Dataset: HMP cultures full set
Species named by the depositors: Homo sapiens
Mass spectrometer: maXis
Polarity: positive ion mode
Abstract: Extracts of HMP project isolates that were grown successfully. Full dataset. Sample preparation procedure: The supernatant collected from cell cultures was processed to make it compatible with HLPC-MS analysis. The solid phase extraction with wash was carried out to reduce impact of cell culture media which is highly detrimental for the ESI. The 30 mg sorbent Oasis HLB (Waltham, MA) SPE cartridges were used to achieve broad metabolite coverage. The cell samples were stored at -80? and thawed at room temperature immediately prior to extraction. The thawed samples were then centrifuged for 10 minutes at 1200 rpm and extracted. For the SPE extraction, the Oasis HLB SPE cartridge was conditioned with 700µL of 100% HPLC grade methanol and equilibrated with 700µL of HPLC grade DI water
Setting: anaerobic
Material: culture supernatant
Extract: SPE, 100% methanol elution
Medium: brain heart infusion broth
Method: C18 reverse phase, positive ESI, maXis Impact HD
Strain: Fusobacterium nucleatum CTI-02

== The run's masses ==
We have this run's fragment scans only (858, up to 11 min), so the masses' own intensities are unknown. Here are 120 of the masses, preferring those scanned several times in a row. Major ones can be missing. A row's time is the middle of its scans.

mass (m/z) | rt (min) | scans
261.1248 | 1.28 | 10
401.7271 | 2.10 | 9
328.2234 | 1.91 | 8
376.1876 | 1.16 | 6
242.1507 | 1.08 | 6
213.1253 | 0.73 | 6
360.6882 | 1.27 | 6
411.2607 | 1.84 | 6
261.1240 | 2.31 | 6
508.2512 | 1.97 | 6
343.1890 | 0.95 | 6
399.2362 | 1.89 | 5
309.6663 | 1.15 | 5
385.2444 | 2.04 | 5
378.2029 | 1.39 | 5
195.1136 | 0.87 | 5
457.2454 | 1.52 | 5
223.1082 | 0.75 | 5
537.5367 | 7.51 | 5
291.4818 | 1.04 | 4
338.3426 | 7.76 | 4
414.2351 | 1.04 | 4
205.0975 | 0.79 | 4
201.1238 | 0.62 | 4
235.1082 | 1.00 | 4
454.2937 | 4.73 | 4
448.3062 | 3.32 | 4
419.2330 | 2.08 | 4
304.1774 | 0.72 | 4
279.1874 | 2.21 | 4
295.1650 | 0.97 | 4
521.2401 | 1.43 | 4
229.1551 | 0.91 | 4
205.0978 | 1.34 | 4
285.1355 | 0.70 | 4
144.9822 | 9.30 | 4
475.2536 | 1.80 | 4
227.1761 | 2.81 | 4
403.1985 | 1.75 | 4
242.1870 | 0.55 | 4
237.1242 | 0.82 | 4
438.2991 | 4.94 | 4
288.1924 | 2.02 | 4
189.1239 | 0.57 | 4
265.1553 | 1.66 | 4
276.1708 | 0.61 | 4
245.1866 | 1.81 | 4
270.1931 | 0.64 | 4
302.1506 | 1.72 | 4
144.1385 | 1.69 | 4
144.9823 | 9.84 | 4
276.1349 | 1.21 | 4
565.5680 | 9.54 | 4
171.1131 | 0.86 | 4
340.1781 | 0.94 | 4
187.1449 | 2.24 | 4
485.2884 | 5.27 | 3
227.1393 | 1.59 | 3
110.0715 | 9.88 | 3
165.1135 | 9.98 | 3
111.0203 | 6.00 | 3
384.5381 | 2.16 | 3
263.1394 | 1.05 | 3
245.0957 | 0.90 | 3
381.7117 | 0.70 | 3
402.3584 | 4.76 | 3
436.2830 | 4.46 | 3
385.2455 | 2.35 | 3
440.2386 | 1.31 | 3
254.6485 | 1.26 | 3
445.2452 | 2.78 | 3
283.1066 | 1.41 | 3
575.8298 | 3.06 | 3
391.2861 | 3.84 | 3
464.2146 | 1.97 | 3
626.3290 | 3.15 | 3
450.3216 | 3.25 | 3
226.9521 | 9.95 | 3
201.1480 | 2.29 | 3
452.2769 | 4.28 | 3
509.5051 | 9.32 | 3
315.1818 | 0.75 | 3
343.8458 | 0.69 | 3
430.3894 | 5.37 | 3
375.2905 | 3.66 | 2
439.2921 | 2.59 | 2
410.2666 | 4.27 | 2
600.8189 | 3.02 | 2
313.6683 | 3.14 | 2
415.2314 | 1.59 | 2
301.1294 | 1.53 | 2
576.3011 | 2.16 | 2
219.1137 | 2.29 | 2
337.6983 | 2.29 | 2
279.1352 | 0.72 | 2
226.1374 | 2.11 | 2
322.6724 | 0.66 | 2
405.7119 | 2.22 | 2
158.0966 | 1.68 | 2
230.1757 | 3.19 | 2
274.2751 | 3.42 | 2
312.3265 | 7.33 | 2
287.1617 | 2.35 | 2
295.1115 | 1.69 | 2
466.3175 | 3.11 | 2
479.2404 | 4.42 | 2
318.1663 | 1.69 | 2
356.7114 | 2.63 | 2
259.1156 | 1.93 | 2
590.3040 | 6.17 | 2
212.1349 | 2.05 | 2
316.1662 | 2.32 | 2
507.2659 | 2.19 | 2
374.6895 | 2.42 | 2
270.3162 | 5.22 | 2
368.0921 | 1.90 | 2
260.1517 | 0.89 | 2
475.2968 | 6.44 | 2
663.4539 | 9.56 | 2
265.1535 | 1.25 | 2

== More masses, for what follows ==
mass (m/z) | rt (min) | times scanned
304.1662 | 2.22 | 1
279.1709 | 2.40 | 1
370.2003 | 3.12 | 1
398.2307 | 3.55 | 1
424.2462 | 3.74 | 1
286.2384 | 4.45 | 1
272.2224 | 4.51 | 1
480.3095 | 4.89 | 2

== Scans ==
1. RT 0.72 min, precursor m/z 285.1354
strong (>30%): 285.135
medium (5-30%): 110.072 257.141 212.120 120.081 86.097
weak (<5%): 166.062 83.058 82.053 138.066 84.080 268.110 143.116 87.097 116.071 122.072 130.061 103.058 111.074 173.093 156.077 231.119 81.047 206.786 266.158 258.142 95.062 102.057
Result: [M+H]+ of C15H16N4O2; a weak lead is CYCLO(-HIS-PHE), O=C1NC(Cc2cnc[nH]2)C(=O)NC1Cc1ccccc1 or something close to it. Estimated probability 0.68. Class: Carboxylic acids and derivatives.
Assigned peaks:
- 285.135 = precursor
- 257.141 = C14H17N4O+ loss of CO
- 156.077 = C6H10N3O2+
- 138.066 = C6H8N3O+
- 130.061 = C4H8N3O2+
- 122.072 = C6H8N3+
- 116.071 = C5H10NO2+
- 110.072 = C5H8N3+
- 86.097 = C5H12N+
- 84.080 = C5H10N+

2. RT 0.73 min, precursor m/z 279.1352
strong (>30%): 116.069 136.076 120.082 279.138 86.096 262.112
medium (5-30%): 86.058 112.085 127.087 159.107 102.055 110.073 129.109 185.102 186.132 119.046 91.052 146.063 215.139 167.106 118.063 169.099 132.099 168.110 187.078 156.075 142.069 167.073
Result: [M+H]+ of C14H18N2O4; probably tyrosyl-proline, NC(Cc1ccc(O)cc1)C(=O)N1CCCC1C(=O)O or a near isomer. Estimated probability 0.75. Class: Carboxylic acids and derivatives.
Chance of each structure for C14H18N2O4 [M+H]+:
- tyrosyl-proline, NC(Cc1ccc(O)cc1)C(=O)N1CCCC1C(=O)O: 0.32
- none of these: 0.68
Assigned peaks:
- 167.106 = C10H15O2+
- 136.076 = C8H10NO+
- 127.087 = C6H11N2O+
- 119.046 = C3H7N2O3+
- 116.069 = C5H10NO2+
- 102.055 = C4H8NO2+
- 86.096 = C5H12N+

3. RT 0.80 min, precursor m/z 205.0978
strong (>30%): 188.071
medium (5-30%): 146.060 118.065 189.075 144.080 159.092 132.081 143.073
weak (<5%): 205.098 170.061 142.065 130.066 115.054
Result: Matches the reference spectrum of Tryptophan. Formula C11H12N2O2, ion [M+H]+, structure NC(Cc1c[nH]c2ccccc12)C(=O)O. The spectrum does not separate it from O=C(O)CNCc1c[nH]c2ccccc12. Class: Organoheterocyclic compounds / Indoles and derivatives.
Assigned peaks:
- 205.098 = precursor
- 188.071 = C11H10NO2+ loss of NH3
- 170.061 = C11H8NO+ loss of H2O + NH3
- 159.092 = C10H11N2+ loss of CH2O2
- 146.060 = C9H8NO+ loss of C2H5NO
- 144.080 = C10H10N+ loss of CH3NO2
- 142.065 = C10H8N+ loss of CH5NO2
- 132.081 = C9H10N+ loss of C2H3NO2
- 130.066 = C9H8N+ loss of C2H5NO2
- 118.065 = C8H8N+ loss of C3H5NO2
- 115.054 = C9H7+ loss of C2H6N2O2

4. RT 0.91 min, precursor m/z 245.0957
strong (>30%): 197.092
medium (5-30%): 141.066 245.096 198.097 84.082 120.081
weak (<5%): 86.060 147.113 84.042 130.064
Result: [M+H]+ of C10H16N2O3S; a weak lead is CSCCC1NC(=O)C2CC(O)CN2C1=O or something close to it. Estimated probability 0.60. Class: Carboxylic acids and derivatives.
Assigned peaks:
- 245.096 = precursor
- 197.092 = C9H13N2O3+ loss of CH4S
- 141.066 = C6H9N2O2+
- 84.082 = C5H10N+

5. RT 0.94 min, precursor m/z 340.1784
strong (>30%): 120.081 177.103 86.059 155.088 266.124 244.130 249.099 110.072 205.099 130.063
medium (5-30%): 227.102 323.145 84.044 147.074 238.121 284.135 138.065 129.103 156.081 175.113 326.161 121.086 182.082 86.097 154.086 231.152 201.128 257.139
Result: [M+H]+ of C18H21N5O2; probably Alogliptin, Cn1c(=O)cc(N2CCCC(N)C2)n(Cc2ccccc2C#N)c1=O or a near isomer. This scan alone may not settle the call. Estimated probability 0.75.
Chance of each structure for C18H21N5O2 [M+H]+:
- Alogliptin, Cn1c(=O)cc(N2CCCC(N)C2)n(Cc2ccccc2C#N)c1=O: 0.42
- none of these: 0.58
Assigned peaks:
- 326.161 = C17H20N5O2+ loss of CH2
- 257.139 = C14H17N4O+ loss of C4H5NO
- 249.099 = C14H11N5+•
- 244.130 = C13H16N4O+•
- 238.121 = C14H14N4+•
- 205.099 = C11H13N2O2+
- 201.128 = C14H17O+
- 182.082 = C12H10N2+•
- 177.103 = C10H13N2O+
- 175.113 = C12H15O+
- 156.081 = C11H10N+
- 154.086 = C8H12NO2+
- 138.065 = C6H8N3O+
- 129.103 = C6H13N2O+
- 110.072 = C5H8N3+
- 86.097 = C5H12N+
- 86.059 = C4H8NO+
- 84.044 = C4H6NO+

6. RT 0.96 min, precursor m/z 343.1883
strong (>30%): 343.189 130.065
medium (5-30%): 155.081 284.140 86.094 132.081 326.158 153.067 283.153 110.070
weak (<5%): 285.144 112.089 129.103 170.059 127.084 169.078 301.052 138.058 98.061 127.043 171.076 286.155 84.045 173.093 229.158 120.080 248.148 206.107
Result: [M+H]+ of C17H22N6O2; a weak lead is NC(N)=NCCCC1NC(=O)C(Cc2c[nH]c3ccccc23)NC1=O or something close to it. Estimated probability 0.57. Class: Indoles and derivatives. This scan alone may not settle the call.
Assigned peaks:
- 343.189 = precursor
- 286.155 = C16H20N3O2+ loss of CH3N3
- 284.140 = C16H18N3O2+ loss of CH5N3
- 283.153 = C16H19N4O+ loss of CH4N2O
- 155.081 = C7H11N2O2+
- 132.081 = C9H10N+
- 130.065 = C9H8N+
- 129.103 = C6H13N2O+
- 110.070 = C5H8N3+
- 98.061 = C5H8NO+
- 84.045 = C4H6NO+

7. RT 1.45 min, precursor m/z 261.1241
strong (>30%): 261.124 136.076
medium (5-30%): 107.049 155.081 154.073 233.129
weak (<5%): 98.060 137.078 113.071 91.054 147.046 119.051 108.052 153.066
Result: [M+H]+ of C14H16N2O3. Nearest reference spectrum cyclo(tyrosyl-prolyl), c1cc(O)ccc1CC1N=C(O)C2CCCN2C1=O; the fit is partial, so an isomer is as likely.
Assigned peaks:
- 261.124 = precursor
- 233.129 = C13H17N2O2+ loss of CO
- 155.081 = C7H11N2O2+
- 154.073 = C7H10N2O2+•
- 153.066 = C7H9N2O2+
- 136.076 = C8H10NO+
- 113.071 = C5H9N2O+
- 107.049 = C7H7O+
- 98.060 = C5H8NO+
- 91.054 = C7H7+

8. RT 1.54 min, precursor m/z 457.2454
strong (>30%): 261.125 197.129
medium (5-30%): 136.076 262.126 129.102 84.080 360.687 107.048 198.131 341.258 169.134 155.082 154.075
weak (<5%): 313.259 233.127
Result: [M+H]+ of C24H32N4O5; a weak lead is Mabetailiamide, CC(C)C1NC(=O)C2CCCN2C(=O)C(Cc2ccc(O)cc2)NC(=O)C2CCCN2C1=O or something close to it. Estimated probability 0.57. Class: Carboxylic acids and derivatives.
Assigned peaks:
- 341.258 = C22H33N2O+
- 261.125 = C14H17N2O3+
- 197.129 = C10H17N2O2+
- 169.134 = C9H17N2O+
- 155.082 = C7H11N2O2+
- 136.076 = C8H10NO+
- 129.102 = C6H13N2O+
- 107.048 = C7H7O+
- 84.080 = C5H10N+

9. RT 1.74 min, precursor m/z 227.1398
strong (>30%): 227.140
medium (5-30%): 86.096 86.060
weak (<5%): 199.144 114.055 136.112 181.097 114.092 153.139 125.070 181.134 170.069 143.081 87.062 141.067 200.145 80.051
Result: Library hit: cyclo(L-Leu-L-4-Hyp); C11H18N2O3; [M+H]+; CC(C)CC1NC(=O)C2CC(O)CN2C1=O. Isomers are not excluded. (Carboxylic acids and derivatives).
Assigned peaks:
- 227.140 = precursor
- 199.144 = C10H19N2O2+ loss of CO
- 181.134 = C10H17N2O+ loss of CH2O2
- 153.139 = C9H17N2+ loss of C2H2O3
- 143.081 = C6H11N2O2+ loss of C5H8O
- 136.112 = C9H14N+ loss of C2H5NO3
- 114.092 = C6H12NO+
- 114.055 = C5H8NO2+
- 86.096 = C5H12N+
- 86.060 = C4H8NO+

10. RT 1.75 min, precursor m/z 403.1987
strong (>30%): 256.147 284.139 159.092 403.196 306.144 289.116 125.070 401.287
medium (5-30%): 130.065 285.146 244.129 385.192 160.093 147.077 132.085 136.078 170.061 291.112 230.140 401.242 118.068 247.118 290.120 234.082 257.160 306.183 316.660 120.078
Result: [M+H]+ of C20H26N4O5; a weak lead is CC(O)C(NC(=O)C(Cc1c[nH]c2ccccc12)NC(=O)C1CCCN1)C(=O)O or something close to it. Estimated probability 0.62. Class: Carboxylic acids and derivatives.
Assigned peaks:
- 403.196 = precursor
- 306.144 = C15H20N3O4+ loss of C5H7NO
- 291.112 = C18H15N2O2+
- 285.146 = C13H21N2O5+
- 284.139 = C16H18N3O2+
- 257.160 = C11H21N4O3+
- 256.147 = C17H20O2+•
- 247.118 = C12H15N4O2+
- 244.129 = C10H18N3O4+
- 230.140 = C11H20NO4+
- 159.092 = C10H11N2+
- 147.077 = C5H11N2O3+
- 130.065 = C9H8N+
- 125.070 = C6H9N2O+

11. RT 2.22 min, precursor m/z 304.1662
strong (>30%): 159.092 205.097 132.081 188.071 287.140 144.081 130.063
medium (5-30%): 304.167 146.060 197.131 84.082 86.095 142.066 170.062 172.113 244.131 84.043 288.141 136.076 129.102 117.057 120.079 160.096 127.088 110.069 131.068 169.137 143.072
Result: [M+H]+ of C16H21N3O3; a weak lead is tryptophylvaline, CC(C)C(NC(=O)C(N)Cc1c[nH]c2ccccc12)C(=O)O or something close to it. Estimated probability 0.55. Class: Carboxylic acids and derivatives.
Assigned peaks:
- 304.167 = precursor
- 287.140 = C16H19N2O3+ loss of NH3
- 205.097 = C11H13N2O2+ loss of C5H9NO
- 197.131 = C15H17+
- 188.071 = C11H10NO2+
- 172.113 = C12H14N+
- 159.092 = C10H11N2+
- 146.060 = C9H8NO+
- 144.081 = C10H10N+
- 142.066 = C10H8N+
- 136.076 = C8H10NO+
- 132.081 = C9H10N+
- 129.102 = C6H13N2O+
- 117.057 = C8H7N+•
- 84.082 = C5H10N+
- 84.043 = C4H6NO+

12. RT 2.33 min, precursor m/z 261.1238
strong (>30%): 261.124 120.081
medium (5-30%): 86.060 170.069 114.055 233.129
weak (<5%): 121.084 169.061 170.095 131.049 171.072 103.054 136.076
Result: Tentative: cyclo(Phe-4-Hyp) (C14H16N2O3, [M+H]+), O=C1NC(Cc2ccccc2)C(=O)N2CC(O)CC12, or a close isomer.
Assigned peaks:
- 261.124 = precursor
- 233.129 = C13H17N2O2+ loss of CO
- 170.069 = C7H10N2O3+•
- 131.049 = C9H7O+
- 114.055 = C5H8NO2+
- 103.054 = C8H7+

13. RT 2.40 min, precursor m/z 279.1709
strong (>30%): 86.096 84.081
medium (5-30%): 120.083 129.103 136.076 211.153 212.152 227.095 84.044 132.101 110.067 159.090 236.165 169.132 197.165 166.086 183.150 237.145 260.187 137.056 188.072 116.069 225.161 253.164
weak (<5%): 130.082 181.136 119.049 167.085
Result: [M+H]+ of C15H22N2O3; a weak lead is H-Leu-Phe-OH, CC(C)CC(N)C(=O)NC(Cc1ccccc1)C(=O)O or something close to it. Estimated probability 0.54. Class: Carboxylic acids and derivatives.
Chance of each structure for C15H22N2O3 [M+H]+:
- H-Leu-Phe-OH, CC(C)CC(N)C(=O)NC(Cc1ccccc1)C(=O)O: 0.07
- H-Ile-Phe, CCC(C)C(N)C(=O)NC(Cc1ccccc1)C(=O)O: 0.07
- none of these: 0.86
Assigned peaks:
- 236.165 = C14H22NO2+ loss of HNCO
- 225.161 = C12H21N2O2+ loss of C3H2O
- 197.165 = C11H21N2O+ loss of C4H2O2
- 183.150 = C10H19N2O+ loss of C5H4O2
- 169.132 = C9H17N2O+
- 167.085 = C13H11+
- 166.086 = C9H12NO2+
- 136.076 = C8H10NO+
- 132.101 = C6H14NO2+
- 129.103 = C6H13N2O+
- 119.049 = C8H7O+
- 116.069 = C5H10NO2+
- 86.096 = C5H12N+
- 84.081 = C5H10N+
- 84.044 = C4H6NO+

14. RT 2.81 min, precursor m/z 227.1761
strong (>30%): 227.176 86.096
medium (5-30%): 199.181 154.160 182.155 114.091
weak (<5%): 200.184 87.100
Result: [M+H]+ of C12H22N2O2; a weak lead is Cyclo(L-leucyl-leucyl), CC(C)CC1NC(=O)C(CC(C)C)NC1=O or something close to it. Estimated probability 0.51. Class: Carboxylic acids and derivatives.
Assigned peaks:
- 227.176 = precursor
- 199.181 = C11H23N2O+ loss of CO
- 182.155 = C11H20NO+ loss of CH3NO
- 154.160 = C10H20N+ loss of C2H3NO2
- 114.091 = C6H12NO+
- 86.096 = C5H12N+

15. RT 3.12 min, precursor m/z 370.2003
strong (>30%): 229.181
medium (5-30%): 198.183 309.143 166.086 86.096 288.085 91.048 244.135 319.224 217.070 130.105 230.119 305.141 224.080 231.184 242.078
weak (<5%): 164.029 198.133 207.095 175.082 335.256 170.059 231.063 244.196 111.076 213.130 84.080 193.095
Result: Fragments are those of a lysophosphatidylethanolamine. Mass fits LPE 10:0, C15H32NO7P, as [M+H]+.
Assigned peaks:
- 242.078 = C7H17NO6P+
- 231.063 = C6H16O7P+
- 229.181 = C13H25O3+
- 170.059 = C11H8NO+
- 166.086 = C9H12NO2+

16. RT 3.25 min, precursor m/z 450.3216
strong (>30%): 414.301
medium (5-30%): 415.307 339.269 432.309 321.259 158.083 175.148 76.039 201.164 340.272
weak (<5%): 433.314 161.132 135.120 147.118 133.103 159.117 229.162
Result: Formula C26H43NO5, ion [M+H]+. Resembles Glycoursodeoxycholic acid (C1C(O)C2C(CCC3(C)C(C(C)CCC(=O)NCC(=O)O)CCC23)C2(C)CCC(O)CC12) but not peak for peak; possibly an isomer. Alternative with the same formula: glycodeoxycholic acid (CC(CCC(=O)NCC(=O)O)C1CCC2C3CCC4CC(O)CCC4(C)C3CC(O)C12C). Belongs to Lipids and lipid-like molecules / Steroids and steroid derivatives.
Assigned peaks:
- 432.309 = C26H42NO4+ loss of H2O
- 414.301 = C26H40NO3+ loss of 2 H2O
- 339.269 = C24H35O+
- 321.259 = C24H33+
- 201.164 = C15H21+
- 175.148 = C13H19+
- 161.132 = C12H17+
- 147.118 = C11H15+

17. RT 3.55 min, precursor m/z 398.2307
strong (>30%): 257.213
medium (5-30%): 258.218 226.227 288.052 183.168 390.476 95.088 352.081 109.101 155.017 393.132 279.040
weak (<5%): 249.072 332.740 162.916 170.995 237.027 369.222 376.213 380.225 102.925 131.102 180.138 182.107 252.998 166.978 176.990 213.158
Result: Fragments are those of a lysophosphatidylethanolamine. Mass fits LPE 12:0, C17H36NO7P, as [M+H]+.
Assigned peaks:
- 257.213 = C15H29O3+
- 180.138 = C11H18NO+
- 109.101 = C8H13+

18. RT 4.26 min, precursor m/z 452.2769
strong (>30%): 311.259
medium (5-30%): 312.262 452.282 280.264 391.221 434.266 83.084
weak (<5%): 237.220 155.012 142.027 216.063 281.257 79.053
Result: lysophosphatidylethanolamine; LPE 16:1; C21H42NO7P; [M+H]+.
Assigned peaks:
- 452.282 = precursor
- 434.266 = C21H41NO6P+ loss of H2O
- 311.259 = C19H35O3+
- 280.264 = C18H34NO+
- 237.220 = C16H29O+
- 216.063 = C5H15NO6P+
- 142.027 = C2H9NO4P+
- 83.084 = C6H11+

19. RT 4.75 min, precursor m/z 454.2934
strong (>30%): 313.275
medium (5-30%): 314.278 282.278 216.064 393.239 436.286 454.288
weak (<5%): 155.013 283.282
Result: Level 3: LPE 16:0 | C21H44NO7P | [M+H]+.
Assigned peaks:
- 454.288 = precursor
- 393.239 = C19H38O6P+ loss of C2H7NO
- 313.275 = C19H37O3+
- 282.278 = C18H36NO+

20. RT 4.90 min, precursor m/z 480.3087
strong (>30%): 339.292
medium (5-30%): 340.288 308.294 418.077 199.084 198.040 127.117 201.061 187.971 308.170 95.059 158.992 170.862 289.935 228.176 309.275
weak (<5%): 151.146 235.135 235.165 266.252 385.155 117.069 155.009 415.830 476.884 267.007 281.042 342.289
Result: LPE 18:1, C23H46NO7P, [M+H]+; lysophosphatidylethanolamine by its class-specific fragments.
Assigned peaks:
- 308.294 = C20H38NO+
- 228.176 = C16H22N+
- 155.009 = C3H8O5P+
- 117.069 = C9H9+

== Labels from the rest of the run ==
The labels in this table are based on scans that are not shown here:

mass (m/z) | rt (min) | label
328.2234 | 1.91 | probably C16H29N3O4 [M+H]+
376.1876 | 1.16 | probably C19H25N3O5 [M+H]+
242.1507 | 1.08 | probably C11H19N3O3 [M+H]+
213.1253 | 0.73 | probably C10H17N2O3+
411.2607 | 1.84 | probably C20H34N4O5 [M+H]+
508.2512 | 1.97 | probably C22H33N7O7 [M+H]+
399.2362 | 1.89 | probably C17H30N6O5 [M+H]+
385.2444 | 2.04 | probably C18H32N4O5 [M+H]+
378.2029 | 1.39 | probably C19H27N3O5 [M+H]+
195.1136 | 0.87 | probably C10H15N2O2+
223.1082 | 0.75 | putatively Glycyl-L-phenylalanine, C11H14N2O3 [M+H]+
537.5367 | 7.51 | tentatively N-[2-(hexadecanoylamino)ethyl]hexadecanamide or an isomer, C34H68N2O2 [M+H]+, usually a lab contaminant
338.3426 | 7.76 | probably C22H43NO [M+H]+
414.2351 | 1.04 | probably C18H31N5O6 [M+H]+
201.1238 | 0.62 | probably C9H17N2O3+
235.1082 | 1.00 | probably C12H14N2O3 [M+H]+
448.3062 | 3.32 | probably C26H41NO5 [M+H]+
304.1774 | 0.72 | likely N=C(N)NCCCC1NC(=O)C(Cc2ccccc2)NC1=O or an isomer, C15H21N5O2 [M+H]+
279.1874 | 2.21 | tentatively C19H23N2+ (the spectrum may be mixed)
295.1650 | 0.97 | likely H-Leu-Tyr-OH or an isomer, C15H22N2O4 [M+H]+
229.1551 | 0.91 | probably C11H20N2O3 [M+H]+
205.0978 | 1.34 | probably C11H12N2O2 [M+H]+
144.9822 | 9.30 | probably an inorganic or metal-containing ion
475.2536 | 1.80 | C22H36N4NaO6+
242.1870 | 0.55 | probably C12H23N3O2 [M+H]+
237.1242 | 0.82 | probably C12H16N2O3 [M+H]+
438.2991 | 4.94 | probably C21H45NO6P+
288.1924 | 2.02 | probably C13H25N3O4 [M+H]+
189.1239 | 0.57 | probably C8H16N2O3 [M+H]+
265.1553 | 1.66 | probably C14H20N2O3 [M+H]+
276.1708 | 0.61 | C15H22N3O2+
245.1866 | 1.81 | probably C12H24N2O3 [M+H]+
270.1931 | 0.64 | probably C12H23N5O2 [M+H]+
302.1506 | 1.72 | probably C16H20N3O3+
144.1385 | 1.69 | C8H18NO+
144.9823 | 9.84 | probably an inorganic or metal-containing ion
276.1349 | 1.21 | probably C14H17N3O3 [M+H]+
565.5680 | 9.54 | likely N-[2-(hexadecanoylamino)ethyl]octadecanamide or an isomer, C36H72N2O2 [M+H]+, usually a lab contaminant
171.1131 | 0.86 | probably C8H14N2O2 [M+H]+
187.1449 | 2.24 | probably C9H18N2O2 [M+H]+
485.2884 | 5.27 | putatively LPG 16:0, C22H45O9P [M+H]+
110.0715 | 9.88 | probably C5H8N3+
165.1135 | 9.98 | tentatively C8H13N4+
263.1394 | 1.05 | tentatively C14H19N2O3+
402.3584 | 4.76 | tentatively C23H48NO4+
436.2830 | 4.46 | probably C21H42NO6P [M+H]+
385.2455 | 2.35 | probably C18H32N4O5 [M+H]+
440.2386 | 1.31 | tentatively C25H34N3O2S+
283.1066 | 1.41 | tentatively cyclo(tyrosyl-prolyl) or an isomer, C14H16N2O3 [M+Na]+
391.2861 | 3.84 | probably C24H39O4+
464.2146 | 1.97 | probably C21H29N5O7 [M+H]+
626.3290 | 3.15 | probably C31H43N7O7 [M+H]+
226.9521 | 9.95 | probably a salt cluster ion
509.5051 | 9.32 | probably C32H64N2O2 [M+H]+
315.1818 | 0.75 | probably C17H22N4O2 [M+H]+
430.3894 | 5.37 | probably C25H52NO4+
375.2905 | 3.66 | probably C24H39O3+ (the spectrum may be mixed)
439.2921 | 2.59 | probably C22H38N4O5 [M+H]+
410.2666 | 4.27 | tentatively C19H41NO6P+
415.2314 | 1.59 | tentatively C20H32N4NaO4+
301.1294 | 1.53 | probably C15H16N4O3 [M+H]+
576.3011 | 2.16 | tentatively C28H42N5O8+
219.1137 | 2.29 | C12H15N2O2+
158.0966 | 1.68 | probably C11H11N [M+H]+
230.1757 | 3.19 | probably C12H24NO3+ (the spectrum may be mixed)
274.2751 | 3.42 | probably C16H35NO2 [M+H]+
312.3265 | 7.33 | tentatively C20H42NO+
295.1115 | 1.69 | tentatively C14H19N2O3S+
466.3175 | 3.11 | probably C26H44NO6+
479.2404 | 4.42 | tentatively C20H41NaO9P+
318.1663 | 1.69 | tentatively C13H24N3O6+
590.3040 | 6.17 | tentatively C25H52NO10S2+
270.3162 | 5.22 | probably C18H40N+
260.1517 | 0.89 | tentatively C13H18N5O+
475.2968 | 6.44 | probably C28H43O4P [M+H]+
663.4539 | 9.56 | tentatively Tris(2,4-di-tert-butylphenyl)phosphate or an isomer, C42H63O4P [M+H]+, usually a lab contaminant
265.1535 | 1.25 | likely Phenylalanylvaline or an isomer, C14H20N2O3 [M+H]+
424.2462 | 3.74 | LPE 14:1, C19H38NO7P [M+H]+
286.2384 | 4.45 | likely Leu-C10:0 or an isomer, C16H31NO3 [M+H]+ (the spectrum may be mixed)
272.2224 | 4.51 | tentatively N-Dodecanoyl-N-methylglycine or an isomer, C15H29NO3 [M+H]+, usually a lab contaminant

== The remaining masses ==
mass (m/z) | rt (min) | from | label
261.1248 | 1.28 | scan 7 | tentatively cyclo(tyrosyl-prolyl) or an isomer, C14H16N2O3 [M+H]+
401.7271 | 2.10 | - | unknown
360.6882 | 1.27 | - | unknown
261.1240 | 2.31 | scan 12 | tentatively cyclo(Phe-4-Hyp) or an isomer, C14H16N2O3 [M+H]+
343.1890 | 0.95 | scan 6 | tentatively NC(N)=NCCCC1NC(=O)C(Cc2c[nH]c3ccccc23)NC1=O or an isomer, C17H22N6O2 [M+H]+
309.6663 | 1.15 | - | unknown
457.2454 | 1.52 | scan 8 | tentatively Mabetailiamide or an isomer, C24H32N4O5 [M+H]+
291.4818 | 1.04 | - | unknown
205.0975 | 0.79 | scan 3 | putatively Tryptophan or an isomer, C11H12N2O2 [M+H]+
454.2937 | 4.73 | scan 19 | LPE 16:0, C21H44NO7P [M+H]+
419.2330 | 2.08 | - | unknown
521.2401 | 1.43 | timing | probably [2M+H]+ of the molecule that gives 283.1066 (tentatively cyclo(tyrosyl-prolyl) or an isomer)
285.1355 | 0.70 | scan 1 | tentatively CYCLO(-HIS-PHE) or an isomer, C15H16N4O2 [M+H]+
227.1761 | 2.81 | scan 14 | tentatively Cyclo(L-leucyl-leucyl) or an isomer, C12H22N2O2 [M+H]+
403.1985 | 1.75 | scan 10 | tentatively CC(O)C(NC(=O)C(Cc1c[nH]c2ccccc12)NC(=O)C1CCCN1)C(=O)O or an isomer, C20H26N4O5 [M+H]+
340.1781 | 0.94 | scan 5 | likely Alogliptin or an isomer, C18H21N5O2 [M+H]+
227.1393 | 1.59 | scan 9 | putatively cyclo(L-Leu-L-4-Hyp) or an isomer, C11H18N2O3 [M+H]+
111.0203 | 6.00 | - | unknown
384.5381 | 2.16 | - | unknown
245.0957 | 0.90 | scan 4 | tentatively CSCCC1NC(=O)C2CC(O)CN2C1=O or an isomer, C10H16N2O3S [M+H]+
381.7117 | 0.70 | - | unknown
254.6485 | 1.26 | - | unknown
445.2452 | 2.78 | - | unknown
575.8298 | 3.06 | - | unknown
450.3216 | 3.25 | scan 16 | tentatively Glycoursodeoxycholic acid or an isomer, C26H43NO5 [M+H]+
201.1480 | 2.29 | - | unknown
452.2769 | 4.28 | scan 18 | LPE 16:1, C21H42NO7P [M+H]+
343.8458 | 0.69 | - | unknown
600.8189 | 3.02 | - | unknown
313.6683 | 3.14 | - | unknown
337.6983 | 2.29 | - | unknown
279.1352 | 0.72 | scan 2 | likely tyrosyl-proline or an isomer, C14H18N2O4 [M+H]+
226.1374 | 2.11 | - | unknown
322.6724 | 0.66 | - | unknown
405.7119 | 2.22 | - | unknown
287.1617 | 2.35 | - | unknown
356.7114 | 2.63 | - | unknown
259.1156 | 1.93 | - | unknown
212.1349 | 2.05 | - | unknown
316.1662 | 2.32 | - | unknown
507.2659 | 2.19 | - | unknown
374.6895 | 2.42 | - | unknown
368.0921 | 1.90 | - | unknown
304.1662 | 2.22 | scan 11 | tentatively tryptophylvaline or an isomer, C16H21N3O3 [M+H]+
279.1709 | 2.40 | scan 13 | tentatively H-Leu-Phe-OH or an isomer, C15H22N2O3 [M+H]+
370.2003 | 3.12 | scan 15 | LPE 10:0, C15H32NO7P [M+H]+
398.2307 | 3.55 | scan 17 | LPE 12:0, C17H36NO7P [M+H]+
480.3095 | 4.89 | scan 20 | LPE 18:1, C23H46NO7P [M+H]+

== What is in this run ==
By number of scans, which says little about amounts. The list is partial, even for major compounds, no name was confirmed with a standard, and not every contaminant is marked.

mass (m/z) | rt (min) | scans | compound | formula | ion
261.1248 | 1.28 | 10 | tentatively cyclo(tyrosyl-prolyl) or an isomer | C14H16N2O3 | [M+H]+
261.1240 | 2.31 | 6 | tentatively cyclo(Phe-4-Hyp) or an isomer | C14H16N2O3 | [M+H]+
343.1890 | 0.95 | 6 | tentatively NC(N)=NCCCC1NC(=O)C(Cc2c[nH]c3ccccc23)NC1=O or an isomer | C17H22N6O2 | [M+H]+
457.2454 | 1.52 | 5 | tentatively Mabetailiamide or an isomer | C24H32N4O5 | [M+H]+
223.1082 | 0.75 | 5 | putatively Glycyl-L-phenylalanine | C11H14N2O3 | [M+H]+
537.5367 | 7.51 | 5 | tentatively N-[2-(hexadecanoylamino)ethyl]hexadecanamide or an isomer, usually a lab contaminant | C34H68N2O2 | [M+H]+
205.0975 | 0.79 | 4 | putatively Tryptophan or an isomer | C11H12N2O2 | [M+H]+
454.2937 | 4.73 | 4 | LPE 16:0 | C21H44NO7P | [M+H]+
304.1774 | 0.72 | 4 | likely N=C(N)NCCCC1NC(=O)C(Cc2ccccc2)NC1=O or an isomer | C15H21N5O2 | [M+H]+
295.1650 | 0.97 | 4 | likely H-Leu-Tyr-OH or an isomer | C15H22N2O4 | [M+H]+
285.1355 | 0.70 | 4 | tentatively CYCLO(-HIS-PHE) or an isomer | C15H16N4O2 | [M+H]+
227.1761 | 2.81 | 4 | tentatively Cyclo(L-leucyl-leucyl) or an isomer | C12H22N2O2 | [M+H]+
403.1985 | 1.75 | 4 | tentatively CC(O)C(NC(=O)C(Cc1c[nH]c2ccccc12)NC(=O)C1CCCN1)C(=O)O or an isomer | C20H26N4O5 | [M+H]+
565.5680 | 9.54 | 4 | likely N-[2-(hexadecanoylamino)ethyl]octadecanamide or an isomer, usually a lab contaminant | C36H72N2O2 | [M+H]+
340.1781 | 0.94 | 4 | likely Alogliptin or an isomer | C18H21N5O2 | [M+H]+
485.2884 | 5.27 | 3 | putatively LPG 16:0 | C22H45O9P | [M+H]+
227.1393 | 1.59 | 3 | putatively cyclo(L-Leu-L-4-Hyp) or an isomer | C11H18N2O3 | [M+H]+
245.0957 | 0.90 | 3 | tentatively CSCCC1NC(=O)C2CC(O)CN2C1=O or an isomer | C10H16N2O3S | [M+H]+
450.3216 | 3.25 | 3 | tentatively Glycoursodeoxycholic acid or an isomer | C26H43NO5 | [M+H]+
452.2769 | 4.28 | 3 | LPE 16:1 | C21H42NO7P | [M+H]+
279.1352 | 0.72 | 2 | likely tyrosyl-proline or an isomer | C14H18N2O4 | [M+H]+
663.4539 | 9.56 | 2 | tentatively Tris(2,4-di-tert-butylphenyl)phosphate or an isomer, usually a lab contaminant | C42H63O4P | [M+H]+
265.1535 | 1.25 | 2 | likely Phenylalanylvaline or an isomer | C14H20N2O3 | [M+H]+
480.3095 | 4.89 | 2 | LPE 18:1 | C23H46NO7P | [M+H]+
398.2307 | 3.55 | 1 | LPE 12:0 | C17H36NO7P | [M+H]+
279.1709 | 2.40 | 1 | tentatively H-Leu-Phe-OH or an isomer | C15H22N2O3 | [M+H]+
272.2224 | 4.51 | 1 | tentatively N-Dodecanoyl-N-methylglycine or an isomer, usually a lab contaminant | C15H29NO3 | [M+H]+
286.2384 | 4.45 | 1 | likely Leu-C10:0 or an isomer (the spectrum may be mixed) | C16H31NO3 | [M+H]+
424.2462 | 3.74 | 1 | LPE 14:1 | C19H38NO7P | [M+H]+
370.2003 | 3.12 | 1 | LPE 10:0 | C15H32NO7P | [M+H]+
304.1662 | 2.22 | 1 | tentatively tryptophylvaline or an isomer | C16H21N3O3 | [M+H]+